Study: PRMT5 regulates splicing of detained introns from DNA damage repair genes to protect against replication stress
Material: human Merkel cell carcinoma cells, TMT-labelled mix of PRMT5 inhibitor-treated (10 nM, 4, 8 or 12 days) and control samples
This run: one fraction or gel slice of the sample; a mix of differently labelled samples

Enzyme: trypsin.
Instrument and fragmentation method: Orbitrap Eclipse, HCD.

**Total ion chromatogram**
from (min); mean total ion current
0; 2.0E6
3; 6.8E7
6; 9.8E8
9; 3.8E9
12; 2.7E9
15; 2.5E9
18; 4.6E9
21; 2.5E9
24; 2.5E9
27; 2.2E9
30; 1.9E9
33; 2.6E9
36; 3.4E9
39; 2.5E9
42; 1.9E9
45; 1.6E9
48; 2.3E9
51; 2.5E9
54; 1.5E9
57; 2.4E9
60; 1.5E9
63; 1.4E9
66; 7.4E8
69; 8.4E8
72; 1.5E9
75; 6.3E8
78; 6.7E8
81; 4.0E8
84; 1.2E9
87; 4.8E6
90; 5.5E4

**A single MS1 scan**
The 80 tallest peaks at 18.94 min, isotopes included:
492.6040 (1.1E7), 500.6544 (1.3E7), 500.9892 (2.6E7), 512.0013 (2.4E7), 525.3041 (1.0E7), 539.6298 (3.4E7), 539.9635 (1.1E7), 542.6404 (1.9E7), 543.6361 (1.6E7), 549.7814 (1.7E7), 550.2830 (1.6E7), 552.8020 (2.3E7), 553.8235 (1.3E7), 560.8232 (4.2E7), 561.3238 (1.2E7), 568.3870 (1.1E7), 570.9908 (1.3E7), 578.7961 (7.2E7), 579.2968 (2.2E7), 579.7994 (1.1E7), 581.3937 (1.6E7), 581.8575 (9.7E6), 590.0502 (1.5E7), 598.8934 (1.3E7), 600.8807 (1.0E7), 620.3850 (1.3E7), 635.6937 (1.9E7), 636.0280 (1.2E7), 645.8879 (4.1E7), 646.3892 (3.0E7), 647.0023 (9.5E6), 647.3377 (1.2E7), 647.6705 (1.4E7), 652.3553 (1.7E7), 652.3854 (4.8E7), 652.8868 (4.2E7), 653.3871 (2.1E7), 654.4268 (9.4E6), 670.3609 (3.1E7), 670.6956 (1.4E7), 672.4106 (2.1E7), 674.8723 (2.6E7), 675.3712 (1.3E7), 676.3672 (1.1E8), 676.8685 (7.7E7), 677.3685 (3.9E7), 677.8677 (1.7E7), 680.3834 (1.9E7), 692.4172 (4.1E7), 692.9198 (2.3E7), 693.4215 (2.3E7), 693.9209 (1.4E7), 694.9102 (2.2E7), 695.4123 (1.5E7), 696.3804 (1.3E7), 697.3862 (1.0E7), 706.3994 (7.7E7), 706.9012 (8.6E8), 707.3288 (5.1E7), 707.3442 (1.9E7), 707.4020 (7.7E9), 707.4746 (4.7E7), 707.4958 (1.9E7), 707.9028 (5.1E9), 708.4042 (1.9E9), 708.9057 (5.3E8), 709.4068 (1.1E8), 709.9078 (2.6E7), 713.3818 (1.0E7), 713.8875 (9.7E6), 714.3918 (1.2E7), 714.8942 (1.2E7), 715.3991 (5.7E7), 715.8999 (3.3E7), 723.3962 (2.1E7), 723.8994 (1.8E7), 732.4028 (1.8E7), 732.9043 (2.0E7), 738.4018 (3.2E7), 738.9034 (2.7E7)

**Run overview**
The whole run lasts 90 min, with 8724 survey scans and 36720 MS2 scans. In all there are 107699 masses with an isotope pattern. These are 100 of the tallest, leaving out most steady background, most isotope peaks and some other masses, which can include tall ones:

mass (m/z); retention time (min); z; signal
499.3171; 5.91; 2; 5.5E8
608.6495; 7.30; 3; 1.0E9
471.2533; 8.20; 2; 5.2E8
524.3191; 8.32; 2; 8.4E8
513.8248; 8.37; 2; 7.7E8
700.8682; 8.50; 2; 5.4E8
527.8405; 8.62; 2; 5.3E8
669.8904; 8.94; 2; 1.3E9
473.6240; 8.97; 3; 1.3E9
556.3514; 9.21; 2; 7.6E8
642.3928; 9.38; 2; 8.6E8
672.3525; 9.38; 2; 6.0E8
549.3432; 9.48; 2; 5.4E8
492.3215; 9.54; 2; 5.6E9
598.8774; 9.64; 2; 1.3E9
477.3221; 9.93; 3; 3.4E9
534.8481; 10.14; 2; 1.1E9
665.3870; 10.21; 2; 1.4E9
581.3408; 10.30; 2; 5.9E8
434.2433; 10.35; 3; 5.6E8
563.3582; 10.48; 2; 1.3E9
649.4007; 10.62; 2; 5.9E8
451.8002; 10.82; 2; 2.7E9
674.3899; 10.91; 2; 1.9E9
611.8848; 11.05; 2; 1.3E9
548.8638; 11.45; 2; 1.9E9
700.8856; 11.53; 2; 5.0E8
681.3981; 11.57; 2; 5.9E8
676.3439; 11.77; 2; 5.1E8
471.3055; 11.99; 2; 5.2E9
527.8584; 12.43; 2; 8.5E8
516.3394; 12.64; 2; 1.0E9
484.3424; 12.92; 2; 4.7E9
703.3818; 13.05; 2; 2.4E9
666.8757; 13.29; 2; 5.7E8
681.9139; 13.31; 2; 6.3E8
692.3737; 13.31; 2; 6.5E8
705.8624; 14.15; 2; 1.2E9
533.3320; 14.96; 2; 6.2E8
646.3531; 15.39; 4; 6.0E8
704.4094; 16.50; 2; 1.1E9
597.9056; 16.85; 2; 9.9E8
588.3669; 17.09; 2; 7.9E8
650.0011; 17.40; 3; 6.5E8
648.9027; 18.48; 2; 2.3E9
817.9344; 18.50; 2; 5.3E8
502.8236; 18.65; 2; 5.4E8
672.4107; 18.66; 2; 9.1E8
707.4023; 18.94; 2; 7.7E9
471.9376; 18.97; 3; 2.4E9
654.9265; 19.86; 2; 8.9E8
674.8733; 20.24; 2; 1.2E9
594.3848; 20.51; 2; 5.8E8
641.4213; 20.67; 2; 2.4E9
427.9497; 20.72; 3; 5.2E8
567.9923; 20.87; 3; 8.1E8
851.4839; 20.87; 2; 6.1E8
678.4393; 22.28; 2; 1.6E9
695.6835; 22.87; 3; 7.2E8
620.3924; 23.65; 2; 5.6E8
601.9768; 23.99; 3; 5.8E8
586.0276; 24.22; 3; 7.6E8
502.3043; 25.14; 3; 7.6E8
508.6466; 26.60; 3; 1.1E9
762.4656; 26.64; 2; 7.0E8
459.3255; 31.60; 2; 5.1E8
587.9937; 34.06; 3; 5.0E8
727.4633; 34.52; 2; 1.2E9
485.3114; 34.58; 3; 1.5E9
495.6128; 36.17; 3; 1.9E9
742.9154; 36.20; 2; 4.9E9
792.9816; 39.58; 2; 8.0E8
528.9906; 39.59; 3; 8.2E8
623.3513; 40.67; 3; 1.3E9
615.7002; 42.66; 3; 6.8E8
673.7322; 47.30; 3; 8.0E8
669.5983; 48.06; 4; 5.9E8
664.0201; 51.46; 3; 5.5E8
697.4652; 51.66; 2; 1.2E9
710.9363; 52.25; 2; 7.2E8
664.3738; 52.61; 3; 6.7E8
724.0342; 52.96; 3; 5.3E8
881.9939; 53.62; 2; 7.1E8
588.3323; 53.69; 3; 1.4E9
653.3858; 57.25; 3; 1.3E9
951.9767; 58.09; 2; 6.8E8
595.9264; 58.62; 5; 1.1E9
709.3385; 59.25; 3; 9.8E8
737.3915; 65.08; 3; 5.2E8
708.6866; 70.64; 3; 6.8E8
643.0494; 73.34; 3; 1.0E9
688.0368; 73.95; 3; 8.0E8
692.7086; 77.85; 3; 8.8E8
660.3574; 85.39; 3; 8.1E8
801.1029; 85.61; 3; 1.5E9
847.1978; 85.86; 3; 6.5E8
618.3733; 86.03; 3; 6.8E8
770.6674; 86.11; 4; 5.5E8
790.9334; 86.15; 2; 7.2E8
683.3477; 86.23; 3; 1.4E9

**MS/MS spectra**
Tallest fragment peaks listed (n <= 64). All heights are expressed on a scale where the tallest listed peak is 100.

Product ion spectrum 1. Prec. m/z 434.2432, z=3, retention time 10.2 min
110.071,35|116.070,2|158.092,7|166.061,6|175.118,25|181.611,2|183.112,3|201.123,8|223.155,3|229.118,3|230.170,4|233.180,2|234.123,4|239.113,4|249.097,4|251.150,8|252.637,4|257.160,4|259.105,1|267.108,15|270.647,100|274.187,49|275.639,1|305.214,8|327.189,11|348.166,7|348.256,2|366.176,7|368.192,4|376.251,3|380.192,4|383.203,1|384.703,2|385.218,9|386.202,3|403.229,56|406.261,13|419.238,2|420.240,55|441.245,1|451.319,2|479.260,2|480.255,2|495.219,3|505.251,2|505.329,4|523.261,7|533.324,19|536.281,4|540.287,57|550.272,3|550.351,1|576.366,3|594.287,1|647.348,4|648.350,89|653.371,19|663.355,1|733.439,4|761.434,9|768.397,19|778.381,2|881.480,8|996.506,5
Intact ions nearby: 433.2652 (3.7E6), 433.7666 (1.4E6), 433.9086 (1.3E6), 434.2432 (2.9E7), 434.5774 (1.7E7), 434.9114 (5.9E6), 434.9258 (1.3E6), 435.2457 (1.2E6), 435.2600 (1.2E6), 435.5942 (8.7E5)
Fragment assignments:
mz,ion
110.071,immonium H
158.092,y1-17
175.118,y1
201.123,int. ID-28
223.155,int. IH-28
229.118,int. ID
239.113,int. HE-28
249.097,int. HE-18
251.150,int. IH
257.160,y2-17
267.108,int. HE
270.647,y4(2+)
274.187,y2
305.214,cleaved tag
327.189,y5(2+)
366.176,int. DIH
380.192,int. IHE
384.703,y6(2+)
385.218,y3-18
386.202,y3-17
403.229,y3
420.240,b1
441.245,y7(2+)
479.260,int. IDIH
495.219,int. DIHE
505.329,a2
523.261,y4-17
533.324,b2
540.287,y4
648.350,b3
653.371,y5
733.439,a4
761.434,b4
768.397,y6
881.480,y7
Possible peptides:
1. (tmtpro)-DIDIHEVR, 0.99
Source protein: Heterogeneous nuclear ribonucleoprotein U (HNRNPU, Q00839)

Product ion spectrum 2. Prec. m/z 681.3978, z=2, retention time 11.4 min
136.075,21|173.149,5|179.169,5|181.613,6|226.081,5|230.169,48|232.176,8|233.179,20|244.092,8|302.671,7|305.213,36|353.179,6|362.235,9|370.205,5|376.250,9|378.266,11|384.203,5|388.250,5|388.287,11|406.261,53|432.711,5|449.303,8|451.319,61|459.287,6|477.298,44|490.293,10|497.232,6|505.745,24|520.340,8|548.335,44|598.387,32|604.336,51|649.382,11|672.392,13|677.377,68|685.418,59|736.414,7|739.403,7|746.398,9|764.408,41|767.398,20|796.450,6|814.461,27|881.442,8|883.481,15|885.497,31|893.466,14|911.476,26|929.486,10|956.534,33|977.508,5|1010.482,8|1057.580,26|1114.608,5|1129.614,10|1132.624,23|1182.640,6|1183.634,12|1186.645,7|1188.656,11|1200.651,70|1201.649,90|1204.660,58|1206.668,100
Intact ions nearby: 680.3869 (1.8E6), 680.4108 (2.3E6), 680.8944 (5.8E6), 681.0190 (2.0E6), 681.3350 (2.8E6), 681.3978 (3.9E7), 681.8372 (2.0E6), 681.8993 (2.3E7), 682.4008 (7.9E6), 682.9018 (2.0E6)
Fragment assignments:
mz,ion
305.213,cleaved tag
378.266,a1
406.261,b1
449.303,a2
451.319,y1
459.287,b2-18
477.298,b2
520.340,a3
548.335,b3
598.387,y2
649.382,a4
672.392,precursor-18(2+)
677.377,b4
685.418,y3
736.414,a5
746.398,b5-18
764.408,b5
796.450,y4-18
814.461,y4
883.481,a6
885.497,y5
893.466,b6-18
911.476,b6
956.534,y6
Possible peptides:
1. (tmtpro)-TAAESFK(tmtpro), 0.99
Source protein: Protein disulfide-isomerase (P4HB, P07237)

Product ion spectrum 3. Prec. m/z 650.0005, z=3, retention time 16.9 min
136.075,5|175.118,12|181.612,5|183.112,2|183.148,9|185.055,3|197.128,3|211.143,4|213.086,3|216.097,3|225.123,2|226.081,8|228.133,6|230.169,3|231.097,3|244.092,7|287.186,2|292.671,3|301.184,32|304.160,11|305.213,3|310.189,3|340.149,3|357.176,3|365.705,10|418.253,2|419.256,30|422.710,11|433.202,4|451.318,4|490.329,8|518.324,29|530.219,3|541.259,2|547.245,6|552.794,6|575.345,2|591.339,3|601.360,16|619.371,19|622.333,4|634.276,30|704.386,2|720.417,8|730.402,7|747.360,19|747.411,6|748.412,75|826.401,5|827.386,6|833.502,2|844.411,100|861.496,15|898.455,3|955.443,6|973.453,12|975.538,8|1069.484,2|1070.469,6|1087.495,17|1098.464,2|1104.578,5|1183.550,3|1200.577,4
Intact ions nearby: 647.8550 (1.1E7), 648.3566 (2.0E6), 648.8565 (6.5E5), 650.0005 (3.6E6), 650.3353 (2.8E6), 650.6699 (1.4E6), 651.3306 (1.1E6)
Fragment assignments:
mz,ion
175.118,y1
183.148,int. PL-28
211.143,int. PL
213.086,int. TE-18
216.097,int. NE-28
226.081,int. NE-18
228.133,int. LN
231.097,int. TE
244.092,int. NE
304.160,y2
305.213,cleaved tag
357.176,int. ELN
419.256,b1
422.710,y7(2+)
433.202,y3
490.329,a2
518.324,b2
530.219,y4-17
541.259,int. PLSNE
547.245,y4
601.360,b3-18
619.371,b3
634.276,y5
720.417,a4
730.402,b4-18
747.360,y6
748.412,b4
826.401,y7-18
827.386,y7-17
833.502,a5
844.411,y7
861.496,b5
955.443,y8-18
973.453,y8
975.538,b6
1069.484,y9-18
1070.469,y9-17
1087.495,y9
1104.578,b7
1183.550,y10-17
1200.577,y10
Possible peptides:
1. (tmtpro)-NVTELNEPLSNEER, 0.99
Source protein: 14-3-3 protein gamma (YWHAG, P61981)

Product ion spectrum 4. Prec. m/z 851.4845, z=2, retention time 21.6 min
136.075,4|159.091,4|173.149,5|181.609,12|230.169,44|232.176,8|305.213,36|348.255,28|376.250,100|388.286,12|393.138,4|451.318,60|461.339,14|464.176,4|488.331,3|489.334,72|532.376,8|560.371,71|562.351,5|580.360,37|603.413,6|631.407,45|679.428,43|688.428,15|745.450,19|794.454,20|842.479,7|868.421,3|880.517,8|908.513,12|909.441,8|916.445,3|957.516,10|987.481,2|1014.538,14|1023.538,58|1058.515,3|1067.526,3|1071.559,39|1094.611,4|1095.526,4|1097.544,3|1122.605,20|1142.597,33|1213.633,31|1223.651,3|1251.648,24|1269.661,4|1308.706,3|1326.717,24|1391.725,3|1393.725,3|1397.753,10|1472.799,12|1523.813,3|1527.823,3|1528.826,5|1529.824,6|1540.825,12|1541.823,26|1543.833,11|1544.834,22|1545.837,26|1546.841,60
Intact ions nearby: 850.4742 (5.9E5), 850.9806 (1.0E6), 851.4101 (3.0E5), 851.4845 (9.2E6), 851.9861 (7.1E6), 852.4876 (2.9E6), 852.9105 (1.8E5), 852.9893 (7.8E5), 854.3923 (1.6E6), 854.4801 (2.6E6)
Fragment assignments:
mz,ion
136.075,immonium Y
305.213,cleaved tag
348.255,a1
376.250,b1
393.138,int. GGYD
451.318,y1
461.339,a2
489.334,b2
532.376,a3
560.371,b3
562.351,y2-18
580.360,y2
603.413,a4
631.407,b4
679.428,y3
688.428,b5
745.450,b6
794.454,y4
842.479,precursor-18(2+)
880.517,a7
908.513,b7
957.516,y5
1014.538,y6
1023.538,b8
1071.559,y7
1094.611,a9
1122.605,b9
1142.597,y8
1213.633,y9
1223.651,a10
1251.648,b10
1308.706,y10-18
1326.717,y10
Possible peptides:
1. (tmtpro)-ALAAGGYDVEK(tmtpro), 0.99
Source protein: Histone H1.5 (H1-5, P16401)

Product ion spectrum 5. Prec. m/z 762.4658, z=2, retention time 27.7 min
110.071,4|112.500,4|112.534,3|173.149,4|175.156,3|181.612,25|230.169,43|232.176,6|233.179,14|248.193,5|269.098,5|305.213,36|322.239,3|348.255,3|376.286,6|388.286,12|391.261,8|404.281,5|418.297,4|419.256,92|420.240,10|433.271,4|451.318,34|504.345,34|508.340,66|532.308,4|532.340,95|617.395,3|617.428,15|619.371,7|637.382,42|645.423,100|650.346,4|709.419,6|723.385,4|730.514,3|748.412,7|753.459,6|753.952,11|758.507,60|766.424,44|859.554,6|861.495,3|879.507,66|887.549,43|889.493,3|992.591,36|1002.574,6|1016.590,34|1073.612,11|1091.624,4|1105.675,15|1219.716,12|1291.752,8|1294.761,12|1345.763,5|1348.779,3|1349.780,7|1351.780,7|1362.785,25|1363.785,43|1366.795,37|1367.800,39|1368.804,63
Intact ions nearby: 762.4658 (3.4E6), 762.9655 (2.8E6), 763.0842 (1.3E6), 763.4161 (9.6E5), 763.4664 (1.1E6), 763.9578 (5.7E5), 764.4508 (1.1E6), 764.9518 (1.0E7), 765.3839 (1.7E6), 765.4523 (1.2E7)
Fragment assignments:
mz,ion
305.213,cleaved tag
391.261,a1
419.256,b1
451.318,y1
504.345,a2
508.340,y2
532.340,b2
617.428,a3
619.371,y3-18
637.382,y3
645.423,b3
730.514,a4
748.412,y4-18
753.459,precursor-18(2+)
753.952,precursor-17(2+)
758.507,b4
766.424,y4
859.554,a5
861.495,y5-18
879.507,y5
887.549,b5
992.591,y6
1016.590,b6
1073.612,b7
1105.675,y7
Possible peptides:
1. (tmtpro)-NIILEEGK(tmtpro), 0.99
Source protein: Cofilin-1 (CFL1, P23528)

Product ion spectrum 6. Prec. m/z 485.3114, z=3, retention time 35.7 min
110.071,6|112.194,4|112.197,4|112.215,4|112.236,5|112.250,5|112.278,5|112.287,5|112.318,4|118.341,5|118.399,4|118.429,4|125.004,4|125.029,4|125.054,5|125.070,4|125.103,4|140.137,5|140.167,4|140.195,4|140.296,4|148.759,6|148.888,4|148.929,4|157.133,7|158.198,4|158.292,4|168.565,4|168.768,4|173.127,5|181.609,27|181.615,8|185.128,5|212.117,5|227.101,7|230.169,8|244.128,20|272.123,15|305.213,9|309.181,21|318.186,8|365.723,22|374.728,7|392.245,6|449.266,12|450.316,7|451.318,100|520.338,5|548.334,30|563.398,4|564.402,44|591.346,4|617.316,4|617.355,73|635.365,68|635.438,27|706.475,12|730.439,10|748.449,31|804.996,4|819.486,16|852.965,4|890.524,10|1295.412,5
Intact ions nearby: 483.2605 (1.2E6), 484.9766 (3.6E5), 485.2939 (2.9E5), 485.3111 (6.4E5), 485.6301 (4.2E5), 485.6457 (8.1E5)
Fragment assignments:
mz,ion
157.133,int. LA-28
185.128,int. LA
244.128,int. GVS
305.213,cleaved tag
392.245,b1
449.266,b2
451.318,y1
520.338,a3
548.334,b3
564.402,y2
617.355,b4-18
635.365,b4
635.438,y3
706.475,y4
730.439,b5-18
748.449,b5
819.486,b6
890.524,b7
Possible peptides:
1. (tmtpro)-SGVSLAALK(tmtpro), 0.99
Source protein: Histone H1.2 (H1-2, P16403) (or a close relative)

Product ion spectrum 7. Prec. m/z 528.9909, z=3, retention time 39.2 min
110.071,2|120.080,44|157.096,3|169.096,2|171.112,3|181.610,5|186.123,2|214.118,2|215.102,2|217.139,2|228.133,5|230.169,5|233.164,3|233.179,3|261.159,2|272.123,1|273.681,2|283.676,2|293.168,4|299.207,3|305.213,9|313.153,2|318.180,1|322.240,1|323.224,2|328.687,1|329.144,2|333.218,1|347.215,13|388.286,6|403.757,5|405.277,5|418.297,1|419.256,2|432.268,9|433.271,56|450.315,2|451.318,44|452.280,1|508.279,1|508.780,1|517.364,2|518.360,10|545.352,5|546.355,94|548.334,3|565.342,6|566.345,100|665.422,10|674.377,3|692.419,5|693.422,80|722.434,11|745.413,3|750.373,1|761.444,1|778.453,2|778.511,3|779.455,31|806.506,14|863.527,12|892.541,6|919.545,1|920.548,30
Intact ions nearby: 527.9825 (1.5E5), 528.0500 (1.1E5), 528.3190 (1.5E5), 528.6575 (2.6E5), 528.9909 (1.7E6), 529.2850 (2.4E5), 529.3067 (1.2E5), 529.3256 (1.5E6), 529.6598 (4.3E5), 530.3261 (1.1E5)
Fragment assignments:
mz,ion
120.080,immonium F
157.096,int. GV
171.112,int. LG
214.118,int. GGV
215.102,int. VD
228.133,int. LGG
233.164,int. IF-28
261.159,int. IF
272.123,int. GVD
283.676,y2(2+)
305.213,cleaved tag
318.180,int. FLG
329.144,int. GGVD
405.277,a1
433.271,b1
451.318,y1
518.360,a2
546.355,b2
548.334,y2-18
566.345,y2
693.422,b3
722.434,y4
761.444,y5-18
778.511,a4
779.455,y5
806.506,b4
863.527,b5
892.541,y6
920.548,b6
Possible peptides:
1. (tmtpro)-QIFLGGVDK(tmtpro), 0.99
Source protein: ADP/ATP translocase 2 (SLC25A5, P05141) (or a close relative)

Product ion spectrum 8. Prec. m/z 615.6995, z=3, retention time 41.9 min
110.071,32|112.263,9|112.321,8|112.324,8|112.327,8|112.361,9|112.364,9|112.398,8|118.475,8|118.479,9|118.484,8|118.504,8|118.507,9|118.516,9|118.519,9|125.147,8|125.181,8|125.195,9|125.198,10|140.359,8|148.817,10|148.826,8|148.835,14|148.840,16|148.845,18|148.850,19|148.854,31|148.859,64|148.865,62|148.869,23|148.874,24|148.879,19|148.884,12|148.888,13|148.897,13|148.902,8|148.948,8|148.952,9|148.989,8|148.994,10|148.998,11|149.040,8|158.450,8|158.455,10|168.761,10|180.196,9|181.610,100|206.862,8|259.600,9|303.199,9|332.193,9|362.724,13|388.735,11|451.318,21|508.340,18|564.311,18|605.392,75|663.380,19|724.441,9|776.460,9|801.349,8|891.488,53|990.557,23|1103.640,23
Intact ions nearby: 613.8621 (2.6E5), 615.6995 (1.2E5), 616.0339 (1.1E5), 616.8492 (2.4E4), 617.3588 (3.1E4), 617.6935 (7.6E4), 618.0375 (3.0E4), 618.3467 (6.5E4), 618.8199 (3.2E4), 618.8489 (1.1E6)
Fragment assignments:
mz,ion
110.071,immonium H
303.199,y3(2+)
451.318,y1
508.340,y2
564.311,b2
605.392,y3
663.380,b3
724.441,y4-18
776.460,b4
891.488,b5
990.557,b6
1103.640,b7
Possible peptides:
1. (tmtpro)-QMVIDVLHPGK(tmtpro), 0.99
Source protein: Small ribosomal subunit protein eS24 (RPS24, P62847)

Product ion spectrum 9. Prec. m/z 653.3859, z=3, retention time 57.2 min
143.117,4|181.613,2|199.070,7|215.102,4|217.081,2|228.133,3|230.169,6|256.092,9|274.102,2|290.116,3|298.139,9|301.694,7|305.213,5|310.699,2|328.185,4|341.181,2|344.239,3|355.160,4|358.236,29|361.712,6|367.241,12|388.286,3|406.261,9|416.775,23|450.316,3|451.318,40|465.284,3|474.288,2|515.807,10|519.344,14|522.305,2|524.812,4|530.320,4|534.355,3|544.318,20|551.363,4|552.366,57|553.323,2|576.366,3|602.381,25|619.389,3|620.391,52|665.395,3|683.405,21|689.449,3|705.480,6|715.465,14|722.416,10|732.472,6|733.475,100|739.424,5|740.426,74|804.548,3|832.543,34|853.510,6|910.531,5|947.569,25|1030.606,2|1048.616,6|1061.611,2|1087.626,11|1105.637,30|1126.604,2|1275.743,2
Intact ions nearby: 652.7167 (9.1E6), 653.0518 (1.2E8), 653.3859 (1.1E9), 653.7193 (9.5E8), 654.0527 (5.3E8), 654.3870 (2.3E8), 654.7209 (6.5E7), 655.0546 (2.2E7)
Fragment assignments:
mz,ion
199.070,int. DT-18
215.102,int. VD
217.081,int. DT
228.133,int. GIG
256.092,int. DTG-18
274.102,int. DTG
290.116,int. GMT
305.213,cleaved tag
328.185,int. IVD
361.712,y4-18(2+)
406.261,b1
451.318,y1
519.344,b2
534.355,y2-18
552.366,y2
602.381,b3-18
620.391,b3
665.395,y3-18
683.405,y3
705.480,a4
715.465,b4-18
722.416,y4-18
733.475,b4
740.426,y4
804.548,a5
832.543,b5
853.510,y5
910.531,y6
947.569,b6
1030.606,b7-18
1048.616,b7
1087.626,b8-18
1105.637,b8
1126.604,y8
1275.743,b10
Possible peptides:
1. (tmtpro)-TLTIVDTGIGMTK(tmtpro), 0.50
2. (tmtpro)-TLTLVDTGIGMTK(tmtpro), 0.50
I/L variants: identical fragment masses.
Source protein: Heat shock protein HSP 90-beta (HSP90AB1, P08238) (or a close relative)

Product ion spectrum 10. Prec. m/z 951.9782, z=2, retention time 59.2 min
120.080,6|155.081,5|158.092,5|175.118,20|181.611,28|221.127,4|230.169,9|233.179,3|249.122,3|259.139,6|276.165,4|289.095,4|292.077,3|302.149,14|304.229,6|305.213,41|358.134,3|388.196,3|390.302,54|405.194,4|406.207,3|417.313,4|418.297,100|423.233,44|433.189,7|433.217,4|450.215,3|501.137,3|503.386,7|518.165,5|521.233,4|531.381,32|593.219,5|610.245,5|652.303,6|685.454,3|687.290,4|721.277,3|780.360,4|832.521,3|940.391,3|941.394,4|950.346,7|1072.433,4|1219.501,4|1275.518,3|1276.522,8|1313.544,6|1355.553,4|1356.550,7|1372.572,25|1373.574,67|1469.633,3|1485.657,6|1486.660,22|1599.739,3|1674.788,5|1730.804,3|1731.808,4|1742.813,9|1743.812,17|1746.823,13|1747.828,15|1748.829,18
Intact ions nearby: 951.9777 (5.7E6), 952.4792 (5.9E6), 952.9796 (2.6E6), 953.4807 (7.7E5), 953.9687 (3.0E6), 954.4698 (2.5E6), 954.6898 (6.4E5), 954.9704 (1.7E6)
Fragment assignments:
mz,ion
120.080,immonium F
155.081,int. PG
158.092,y1-17
175.118,y1
221.127,int. FT-28
249.122,int. FT
259.139,y2-17
276.165,y2
289.095,int. C(cam)Q
292.077,int. MC(cam)
302.149,int. PGF
305.213,cleaved tag
358.134,int. QGGD
390.302,a1
406.207,y3-17
418.297,b1
423.233,y3
433.189,int. PGFM
503.386,a2
521.233,y4-17
531.381,b2
593.219,int. PGFMC(cam)
652.303,y6
685.454,b4
721.277,int. PGFMC(cam)Q
780.360,y7
832.521,b5
940.391,y8
1275.518,y11
1355.553,y12-17
1356.550,y12-17 iso1
1372.572,y12
1485.657,y13
Possible peptides:
1. (tmtpro)-IIPGFMC(cam)QGGDFTR, 0.99
Source protein: Peptidyl-prolyl cis-trans isomerase A (PPIA, P62937) (or a close relative)

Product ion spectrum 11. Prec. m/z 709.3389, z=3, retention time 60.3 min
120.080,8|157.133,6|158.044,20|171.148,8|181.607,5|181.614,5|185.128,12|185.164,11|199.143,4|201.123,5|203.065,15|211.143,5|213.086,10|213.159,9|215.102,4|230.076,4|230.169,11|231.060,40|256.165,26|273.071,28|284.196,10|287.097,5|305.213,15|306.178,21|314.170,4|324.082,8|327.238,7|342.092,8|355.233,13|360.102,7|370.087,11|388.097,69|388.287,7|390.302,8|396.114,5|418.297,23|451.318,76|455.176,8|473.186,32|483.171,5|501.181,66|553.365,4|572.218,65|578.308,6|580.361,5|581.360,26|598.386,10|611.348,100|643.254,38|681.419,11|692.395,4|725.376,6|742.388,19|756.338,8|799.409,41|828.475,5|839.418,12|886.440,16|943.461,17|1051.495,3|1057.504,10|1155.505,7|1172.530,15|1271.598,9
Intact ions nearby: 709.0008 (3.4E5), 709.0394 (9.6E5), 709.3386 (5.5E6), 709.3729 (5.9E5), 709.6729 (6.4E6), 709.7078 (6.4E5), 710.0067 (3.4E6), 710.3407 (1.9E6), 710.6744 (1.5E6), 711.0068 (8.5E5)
Fragment assignments:
mz,ion
157.133,int. IA-28
158.044,b1
171.148,int. VV-28
185.128,int. IA
185.164,int. LV-28
199.143,int. VV
203.065,int. DD-28
213.159,int. LV
215.102,int. VD
230.076,int. DN
231.060,int. DD
256.165,int. IAA
273.071,b2
284.196,int. ALV
287.097,int. DNG
305.213,cleaved tag
306.178,y2(2+)
314.170,int. VVD
355.233,int. AALV
360.102,a3
370.087,b3-18
388.097,b3
451.318,y1
473.186,a4
483.171,b4-18
501.181,b4
572.218,b5
611.348,y2
643.254,b6
742.388,y3
756.338,b7
799.409,y4
886.440,y5
943.461,y6
1051.495,b10-18
1057.504,y7
1155.505,y8-17
1172.530,y8
1271.598,y9
Possible peptides:
1. (ac)-DDDIAALVVDNGSGMC(cam)K(tmtpro), 0.99
Source protein: Actin, cytoplasmic 1 (ACTB, P60709)

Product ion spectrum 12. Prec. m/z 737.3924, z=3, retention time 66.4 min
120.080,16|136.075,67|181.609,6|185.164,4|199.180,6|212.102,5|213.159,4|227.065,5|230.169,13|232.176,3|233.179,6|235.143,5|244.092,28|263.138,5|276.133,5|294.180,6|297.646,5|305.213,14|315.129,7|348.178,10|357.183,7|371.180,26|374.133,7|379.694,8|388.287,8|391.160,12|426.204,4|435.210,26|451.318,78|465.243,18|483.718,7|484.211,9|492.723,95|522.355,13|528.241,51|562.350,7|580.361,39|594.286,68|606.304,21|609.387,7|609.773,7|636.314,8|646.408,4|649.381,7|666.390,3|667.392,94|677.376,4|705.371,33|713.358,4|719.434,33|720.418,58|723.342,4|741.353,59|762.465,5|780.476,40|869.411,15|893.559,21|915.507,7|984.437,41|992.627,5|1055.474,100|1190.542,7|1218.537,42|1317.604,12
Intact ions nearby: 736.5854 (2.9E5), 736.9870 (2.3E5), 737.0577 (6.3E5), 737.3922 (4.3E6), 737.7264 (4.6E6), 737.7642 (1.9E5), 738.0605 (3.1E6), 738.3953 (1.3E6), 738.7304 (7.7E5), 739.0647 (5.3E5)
Fragment assignments:
mz,ion
120.080,immonium F
136.075,immonium Y
185.164,int. VL-28
213.159,int. VL
235.143,int. YV-28
244.092,int. QD
263.138,int. YV
276.133,int. FQ
305.213,cleaved tag
315.129,int. QDA
391.160,int. FQD
451.318,y1
465.243,b1
562.350,y2-18
580.361,y2
594.286,b2
649.381,y3-18
667.392,y3
713.358,a3
723.342,b3-18
741.353,b3
762.465,y4-18
780.476,y4
869.411,b4
893.559,y5
984.437,b5
992.627,y6
1055.474,b6
1190.542,a7
1218.537,b7
1317.604,b8
Possible peptides:
1. (tmtpro)-C(cam)EFQDAYVLLSEK(tmtpro), 0.99
Source protein: 60 kDa heat shock protein, mitochondrial (HSPD1, P10809)

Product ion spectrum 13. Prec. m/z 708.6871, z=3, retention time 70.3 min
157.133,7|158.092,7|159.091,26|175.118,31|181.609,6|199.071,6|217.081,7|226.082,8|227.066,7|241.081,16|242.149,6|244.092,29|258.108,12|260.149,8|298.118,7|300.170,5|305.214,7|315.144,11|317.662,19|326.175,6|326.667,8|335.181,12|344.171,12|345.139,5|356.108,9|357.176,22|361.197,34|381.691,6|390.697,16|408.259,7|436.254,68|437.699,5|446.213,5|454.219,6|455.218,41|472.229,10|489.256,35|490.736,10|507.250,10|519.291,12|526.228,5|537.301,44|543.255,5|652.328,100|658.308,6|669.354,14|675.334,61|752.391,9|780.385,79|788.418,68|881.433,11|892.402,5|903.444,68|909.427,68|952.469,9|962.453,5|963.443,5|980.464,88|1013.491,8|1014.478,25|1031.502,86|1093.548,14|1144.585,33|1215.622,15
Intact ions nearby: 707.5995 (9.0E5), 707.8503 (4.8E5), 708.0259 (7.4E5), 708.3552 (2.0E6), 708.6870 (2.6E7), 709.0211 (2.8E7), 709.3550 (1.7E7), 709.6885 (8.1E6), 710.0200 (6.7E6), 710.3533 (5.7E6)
Fragment assignments:
mz,ion
158.092,y1-17
159.091,immonium W
175.118,y1
199.071,int. TD-18
217.081,int. TD
242.149,int. IQ
244.092,int. DQ
258.108,int. QE
300.170,int. LW
305.214,cleaved tag
315.144,int. WQ
344.171,y2-17
345.139,int. TDQ
357.176,int. IQD
361.197,y2
408.259,a1
436.254,b1
472.229,y3-17
489.256,y3
507.250,y7-18(2+)
519.291,b2-18
537.301,b2
543.255,int. QDLW
652.328,b3
658.308,y4-17
675.334,y4
752.391,a4
780.385,b4
788.418,y5
881.433,a5
892.402,b5-17
903.444,y6
909.427,b5
952.469,a6
962.453,b6-18
963.443,b6-17
980.464,b6
1013.491,y7-18
1014.478,y7-17
1031.502,y7
1093.548,b7
1144.585,y8
1215.622,y9
Possible peptides:
1. (tmtpro)-MTDQEAIQDLWQWR, 0.99
Source protein: Nucleophosmin (NPM1, P06748)

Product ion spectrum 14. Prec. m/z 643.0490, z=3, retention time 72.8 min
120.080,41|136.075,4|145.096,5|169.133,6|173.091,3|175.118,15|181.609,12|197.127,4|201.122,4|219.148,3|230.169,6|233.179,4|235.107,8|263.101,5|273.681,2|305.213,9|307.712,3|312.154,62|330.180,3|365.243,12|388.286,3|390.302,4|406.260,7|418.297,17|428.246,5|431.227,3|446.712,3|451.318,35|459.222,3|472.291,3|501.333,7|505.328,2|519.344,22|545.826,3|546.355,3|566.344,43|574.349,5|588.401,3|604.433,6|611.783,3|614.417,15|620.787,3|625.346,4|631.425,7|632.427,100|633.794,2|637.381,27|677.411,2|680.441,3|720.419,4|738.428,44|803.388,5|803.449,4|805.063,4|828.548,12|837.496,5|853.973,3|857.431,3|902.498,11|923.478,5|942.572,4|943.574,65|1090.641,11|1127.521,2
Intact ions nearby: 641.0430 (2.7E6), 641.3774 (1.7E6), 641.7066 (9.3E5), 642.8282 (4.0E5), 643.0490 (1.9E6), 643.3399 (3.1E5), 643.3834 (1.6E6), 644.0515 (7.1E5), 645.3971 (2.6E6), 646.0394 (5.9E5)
Fragment assignments:
mz,ion
120.080,immonium F
145.096,int. TA-28
169.133,int. PV-28
173.091,int. TA
197.127,int. PV
201.122,int. VT
235.107,int. DF-28
263.101,int. DF
305.213,cleaved tag
312.154,int. PVD
390.302,a1
418.297,b1
451.318,y1
459.222,int. PVDF
501.333,b2-18
519.344,b2
566.344,y2
604.433,a3
614.417,b3-18
632.427,b3
637.381,y3
720.419,y4-18
738.428,y4
828.548,b5
837.496,y5
943.574,b6
1090.641,b7
Possible peptides:
1. (tmtpro)-ITLPVDFVTADK(tmtpro), 0.99
Source protein: Phosphoglycerate kinase 1 (PGK1, P00558)

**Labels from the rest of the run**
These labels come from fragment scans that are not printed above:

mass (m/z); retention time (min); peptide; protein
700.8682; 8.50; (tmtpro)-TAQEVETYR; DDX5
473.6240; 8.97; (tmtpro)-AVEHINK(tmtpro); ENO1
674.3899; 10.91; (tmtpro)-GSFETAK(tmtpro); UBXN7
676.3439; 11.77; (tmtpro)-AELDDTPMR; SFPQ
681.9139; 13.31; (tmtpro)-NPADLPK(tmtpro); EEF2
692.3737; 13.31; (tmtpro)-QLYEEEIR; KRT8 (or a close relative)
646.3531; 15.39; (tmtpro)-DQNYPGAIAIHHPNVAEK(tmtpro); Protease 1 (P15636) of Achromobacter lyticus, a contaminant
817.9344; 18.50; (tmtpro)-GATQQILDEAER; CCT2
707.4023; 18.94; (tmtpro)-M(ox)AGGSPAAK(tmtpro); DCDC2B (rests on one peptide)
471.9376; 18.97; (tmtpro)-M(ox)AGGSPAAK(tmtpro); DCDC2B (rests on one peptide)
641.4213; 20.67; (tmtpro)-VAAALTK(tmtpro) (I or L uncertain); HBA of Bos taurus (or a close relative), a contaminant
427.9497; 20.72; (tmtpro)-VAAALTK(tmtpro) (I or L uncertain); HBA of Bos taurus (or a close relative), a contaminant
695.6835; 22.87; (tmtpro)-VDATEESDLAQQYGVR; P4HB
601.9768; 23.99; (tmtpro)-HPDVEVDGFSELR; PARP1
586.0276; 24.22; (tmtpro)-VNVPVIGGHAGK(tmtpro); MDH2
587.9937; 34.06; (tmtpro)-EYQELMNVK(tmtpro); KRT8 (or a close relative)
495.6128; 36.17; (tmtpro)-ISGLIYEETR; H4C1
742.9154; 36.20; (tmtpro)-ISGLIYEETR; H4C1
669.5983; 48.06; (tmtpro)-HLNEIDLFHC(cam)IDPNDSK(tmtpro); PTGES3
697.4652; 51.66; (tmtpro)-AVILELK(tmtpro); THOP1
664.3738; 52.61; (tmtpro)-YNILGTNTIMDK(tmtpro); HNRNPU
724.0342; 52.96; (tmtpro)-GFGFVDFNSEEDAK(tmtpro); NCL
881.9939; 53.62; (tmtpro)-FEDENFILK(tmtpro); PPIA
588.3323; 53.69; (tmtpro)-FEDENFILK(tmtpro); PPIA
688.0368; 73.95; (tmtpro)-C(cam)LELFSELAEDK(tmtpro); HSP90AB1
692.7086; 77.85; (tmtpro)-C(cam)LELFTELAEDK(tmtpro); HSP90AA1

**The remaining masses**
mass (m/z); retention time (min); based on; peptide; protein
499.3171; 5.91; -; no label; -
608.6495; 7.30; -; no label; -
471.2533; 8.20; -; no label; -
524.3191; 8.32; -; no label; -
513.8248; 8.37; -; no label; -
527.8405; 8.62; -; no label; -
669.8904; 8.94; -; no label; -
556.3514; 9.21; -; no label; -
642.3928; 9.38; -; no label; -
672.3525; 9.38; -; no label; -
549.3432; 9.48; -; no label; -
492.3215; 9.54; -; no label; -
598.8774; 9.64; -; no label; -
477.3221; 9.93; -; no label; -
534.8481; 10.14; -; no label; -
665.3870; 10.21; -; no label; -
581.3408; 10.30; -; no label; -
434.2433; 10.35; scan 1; (tmtpro)-DIDIHEVR; HNRNPU
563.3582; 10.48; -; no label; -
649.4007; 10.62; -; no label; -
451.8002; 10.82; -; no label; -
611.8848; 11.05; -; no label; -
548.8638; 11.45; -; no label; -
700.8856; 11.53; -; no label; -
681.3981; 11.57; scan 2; (tmtpro)-TAAESFK(tmtpro); P4HB
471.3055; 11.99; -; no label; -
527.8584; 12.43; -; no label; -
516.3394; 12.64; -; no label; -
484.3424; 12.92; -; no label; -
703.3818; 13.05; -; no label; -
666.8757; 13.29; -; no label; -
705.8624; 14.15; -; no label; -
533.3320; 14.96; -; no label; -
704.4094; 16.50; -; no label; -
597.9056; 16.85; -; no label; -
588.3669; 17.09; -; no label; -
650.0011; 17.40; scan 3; (tmtpro)-NVTELNEPLSNEER; YWHAG
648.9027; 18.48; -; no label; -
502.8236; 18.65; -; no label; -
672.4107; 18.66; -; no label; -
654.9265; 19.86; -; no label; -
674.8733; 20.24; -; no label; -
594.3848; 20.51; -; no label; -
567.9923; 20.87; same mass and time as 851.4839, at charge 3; (tmtpro)-ALAAGGYDVEK(tmtpro); H1-5
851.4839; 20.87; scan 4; (tmtpro)-ALAAGGYDVEK(tmtpro); H1-5
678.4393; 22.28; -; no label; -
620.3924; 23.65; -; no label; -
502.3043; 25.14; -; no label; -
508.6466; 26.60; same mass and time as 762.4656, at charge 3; (tmtpro)-NIILEEGK(tmtpro); CFL1
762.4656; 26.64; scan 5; (tmtpro)-NIILEEGK(tmtpro); CFL1
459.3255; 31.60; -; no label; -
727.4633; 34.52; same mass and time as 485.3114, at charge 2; (tmtpro)-SGVSLAALK(tmtpro); H1-2 (or a close relative)
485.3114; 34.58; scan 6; (tmtpro)-SGVSLAALK(tmtpro); H1-2 (or a close relative)
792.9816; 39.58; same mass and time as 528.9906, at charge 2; (tmtpro)-QIFLGGVDK(tmtpro); SLC25A5 (or a close relative)
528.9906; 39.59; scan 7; (tmtpro)-QIFLGGVDK(tmtpro); SLC25A5 (or a close relative)
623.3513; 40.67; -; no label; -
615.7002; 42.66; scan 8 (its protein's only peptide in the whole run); (tmtpro)-QMVIDVLHPGK(tmtpro); RPS24 (rests on one peptide)
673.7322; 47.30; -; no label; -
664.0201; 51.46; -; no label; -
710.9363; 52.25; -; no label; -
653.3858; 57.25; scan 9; (tmtpro)-TLTIVDTGIGMTK(tmtpro) (I or L uncertain); HSP90AB1 (or a close relative)
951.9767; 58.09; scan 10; (tmtpro)-IIPGFMC(cam)QGGDFTR; PPIA (or a close relative)
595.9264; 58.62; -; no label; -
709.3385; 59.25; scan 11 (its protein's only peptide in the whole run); (ac)-DDDIAALVVDNGSGMC(cam)K(tmtpro); ACTB (rests on one peptide)
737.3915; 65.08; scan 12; (tmtpro)-C(cam)EFQDAYVLLSEK(tmtpro); HSPD1
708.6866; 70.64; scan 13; (tmtpro)-MTDQEAIQDLWQWR; NPM1
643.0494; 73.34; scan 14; (tmtpro)-ITLPVDFVTADK(tmtpro); PGK1
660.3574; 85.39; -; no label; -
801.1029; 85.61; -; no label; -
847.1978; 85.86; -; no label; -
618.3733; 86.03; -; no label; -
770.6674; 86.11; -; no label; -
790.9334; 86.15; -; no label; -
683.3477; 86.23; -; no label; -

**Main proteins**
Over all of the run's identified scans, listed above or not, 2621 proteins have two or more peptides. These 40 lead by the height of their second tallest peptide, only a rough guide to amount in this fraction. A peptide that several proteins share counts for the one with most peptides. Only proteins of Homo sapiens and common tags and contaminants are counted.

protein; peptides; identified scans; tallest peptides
Heat shock protein HSP 90-beta (HSP90AB1, P08238); 30; 49; 1.3E9 8.0E8 1.9E8
Peptidyl-prolyl cis-trans isomerase A (PPIA, P62937); 12; 26; 1.4E9 6.8E8 1.1E8
Protein disulfide-isomerase (P4HB, P07237); 11; 17; 7.2E8 5.9E8 7.2E7
Heterogeneous nuclear ribonucleoprotein U (HNRNPU, Q00839); 17; 25; 6.7E8 5.6E8 6.2E7
Keratin, type II cytoskeletal 8 (KRT8, P05787); 18; 25; 6.5E8 5.0E8 3.4E8
Splicing factor, proline- and glutamine-rich (SFPQ, P23246); 15; 21; 5.1E8 5.0E8 3.3E8
14-3-3 protein zeta/delta (YWHAZ, P63104); 7; 19; 1.8E9 4.9E8 5.8E7
Prostaglandin E synthase 3 (PTGES3, Q15185); 7; 10; 5.9E8 4.2E8 7.5E7
Albumin (ALB, P02769, Bos taurus), a common contaminant; 18; 22; 8.0E8 4.0E8 8.0E7
Protease 1 (P15636, Achromobacter lyticus), a common contaminant; 7; 9; 6.0E8 4.0E8 3.6E6
Histone H4 (H4C1, P62805); 5; 14; 4.9E9 3.9E8 1.9E8
Phosphoglycerate kinase 1 (PGK1, P00558); 14; 22; 1.0E9 3.3E8 3.2E8
Poly [ADP-ribose] polymerase 1 (PARP1, P09874); 21; 27; 5.8E8 2.6E8 2.5E8
Small ribosomal subunit protein uS3 (RPS3, P23396); 5; 7; 4.2E8 2.6E8 3.7E7
Elongation factor 1-alpha 1 (EEF1A1, P68104) (or a close relative); 13; 21; 3.6E8 2.5E8 1.5E8
L-lactate dehydrogenase B chain (LDHB, P07195); 4; 4; 2.5E8 2.4E8 2.2E6
Elongation factor 2 (EEF2, P13639); 17; 24; 6.3E8 2.2E8 1.8E8
Endoplasmic reticulum chaperone BiP (HSPA5, P11021); 6; 7; 3.2E8 2.2E8 1.1E7
Tubulin beta chain (TUBB, P07437); 29; 35; 2.7E8 2.1E8 4.4E7
Small ribosomal subunit protein RACK1 (RACK1, P63244); 11; 18; 2.3E8 2.1E8 9.6E7
60 kDa heat shock protein, mitochondrial (HSPD1, P10809); 17; 39; 5.2E8 2.0E8 2.7E7
Nucleophosmin (NPM1, P06748); 8; 19; 6.8E8 2.0E8 1.6E7
Hemoglobin subunit alpha (HBA, P01966, Bos taurus), a common contaminant; 11; 17; 2.4E9 2.0E8 1.7E8
FACT complex subunit SPT16 (SUPT16H, Q9Y5B9); 12; 12; 3.2E8 1.9E8 4.9E7
Cofilin-1 (CFL1, P23528); 6; 11; 7.0E8 1.9E8 5.2E7
Small nuclear ribonucleoprotein Sm D2 (SNRPD2, P62316); 4; 7; 3.5E8 1.9E8 6.7E6
Heat shock-related 70 kDa protein 2 (HSPA2, P54652); 18; 26; 2.7E8 1.8E8 9.7E7
ATP synthase F(1) complex subunit beta, mitochondrial (ATP5F1B, P06576); 15; 21; 4.0E8 1.8E8 1.3E8
Matrin-3 (MATR3, P43243); 9; 10; 1.9E8 1.8E8 1.1E8
Heat shock protein beta-1 (HSPB1, P04792); 3; 6; 4.0E8 1.8E8 4.3E7
Glyceraldehyde-3-phosphate dehydrogenase (GAPDH, P04406); 16; 31; 2.5E8 1.7E8 8.6E7
Actin, cytoplasmic 2 (ACTG1, P63261); 19; 28; 2.5E8 1.7E8 1.3E8
Calnexin (CANX, P27824); 9; 12; 2.4E8 1.7E8 6.9E7
Serine hydroxymethyltransferase, mitochondrial (SHMT2, P34897); 9; 11; 1.7E8 1.7E8 6.5E7
GTP-binding nuclear protein Ran (RAN, P62826); 7; 9; 3.3E8 1.7E8 1.1E8
Glucose-6-phosphate isomerase (GPI, P06744); 5; 7; 2.4E8 1.7E8 2.6E7
Splicing factor 3B subunit 2 (SF3B2, Q13435); 10; 11; 1.7E8 1.6E8 5.7E7
Tubulin-specific chaperone A (TBCA, O75347); 3; 3; 2.5E8 1.6E8 1.2E7
Non-histone chromosomal protein HMG-17 (HMGN2, P05204); 2; 3; 2.2E8 1.6E8
DNA replication licensing factor MCM7 (MCM7, P33993); 8; 10; 1.6E8 1.5E8 8.3E7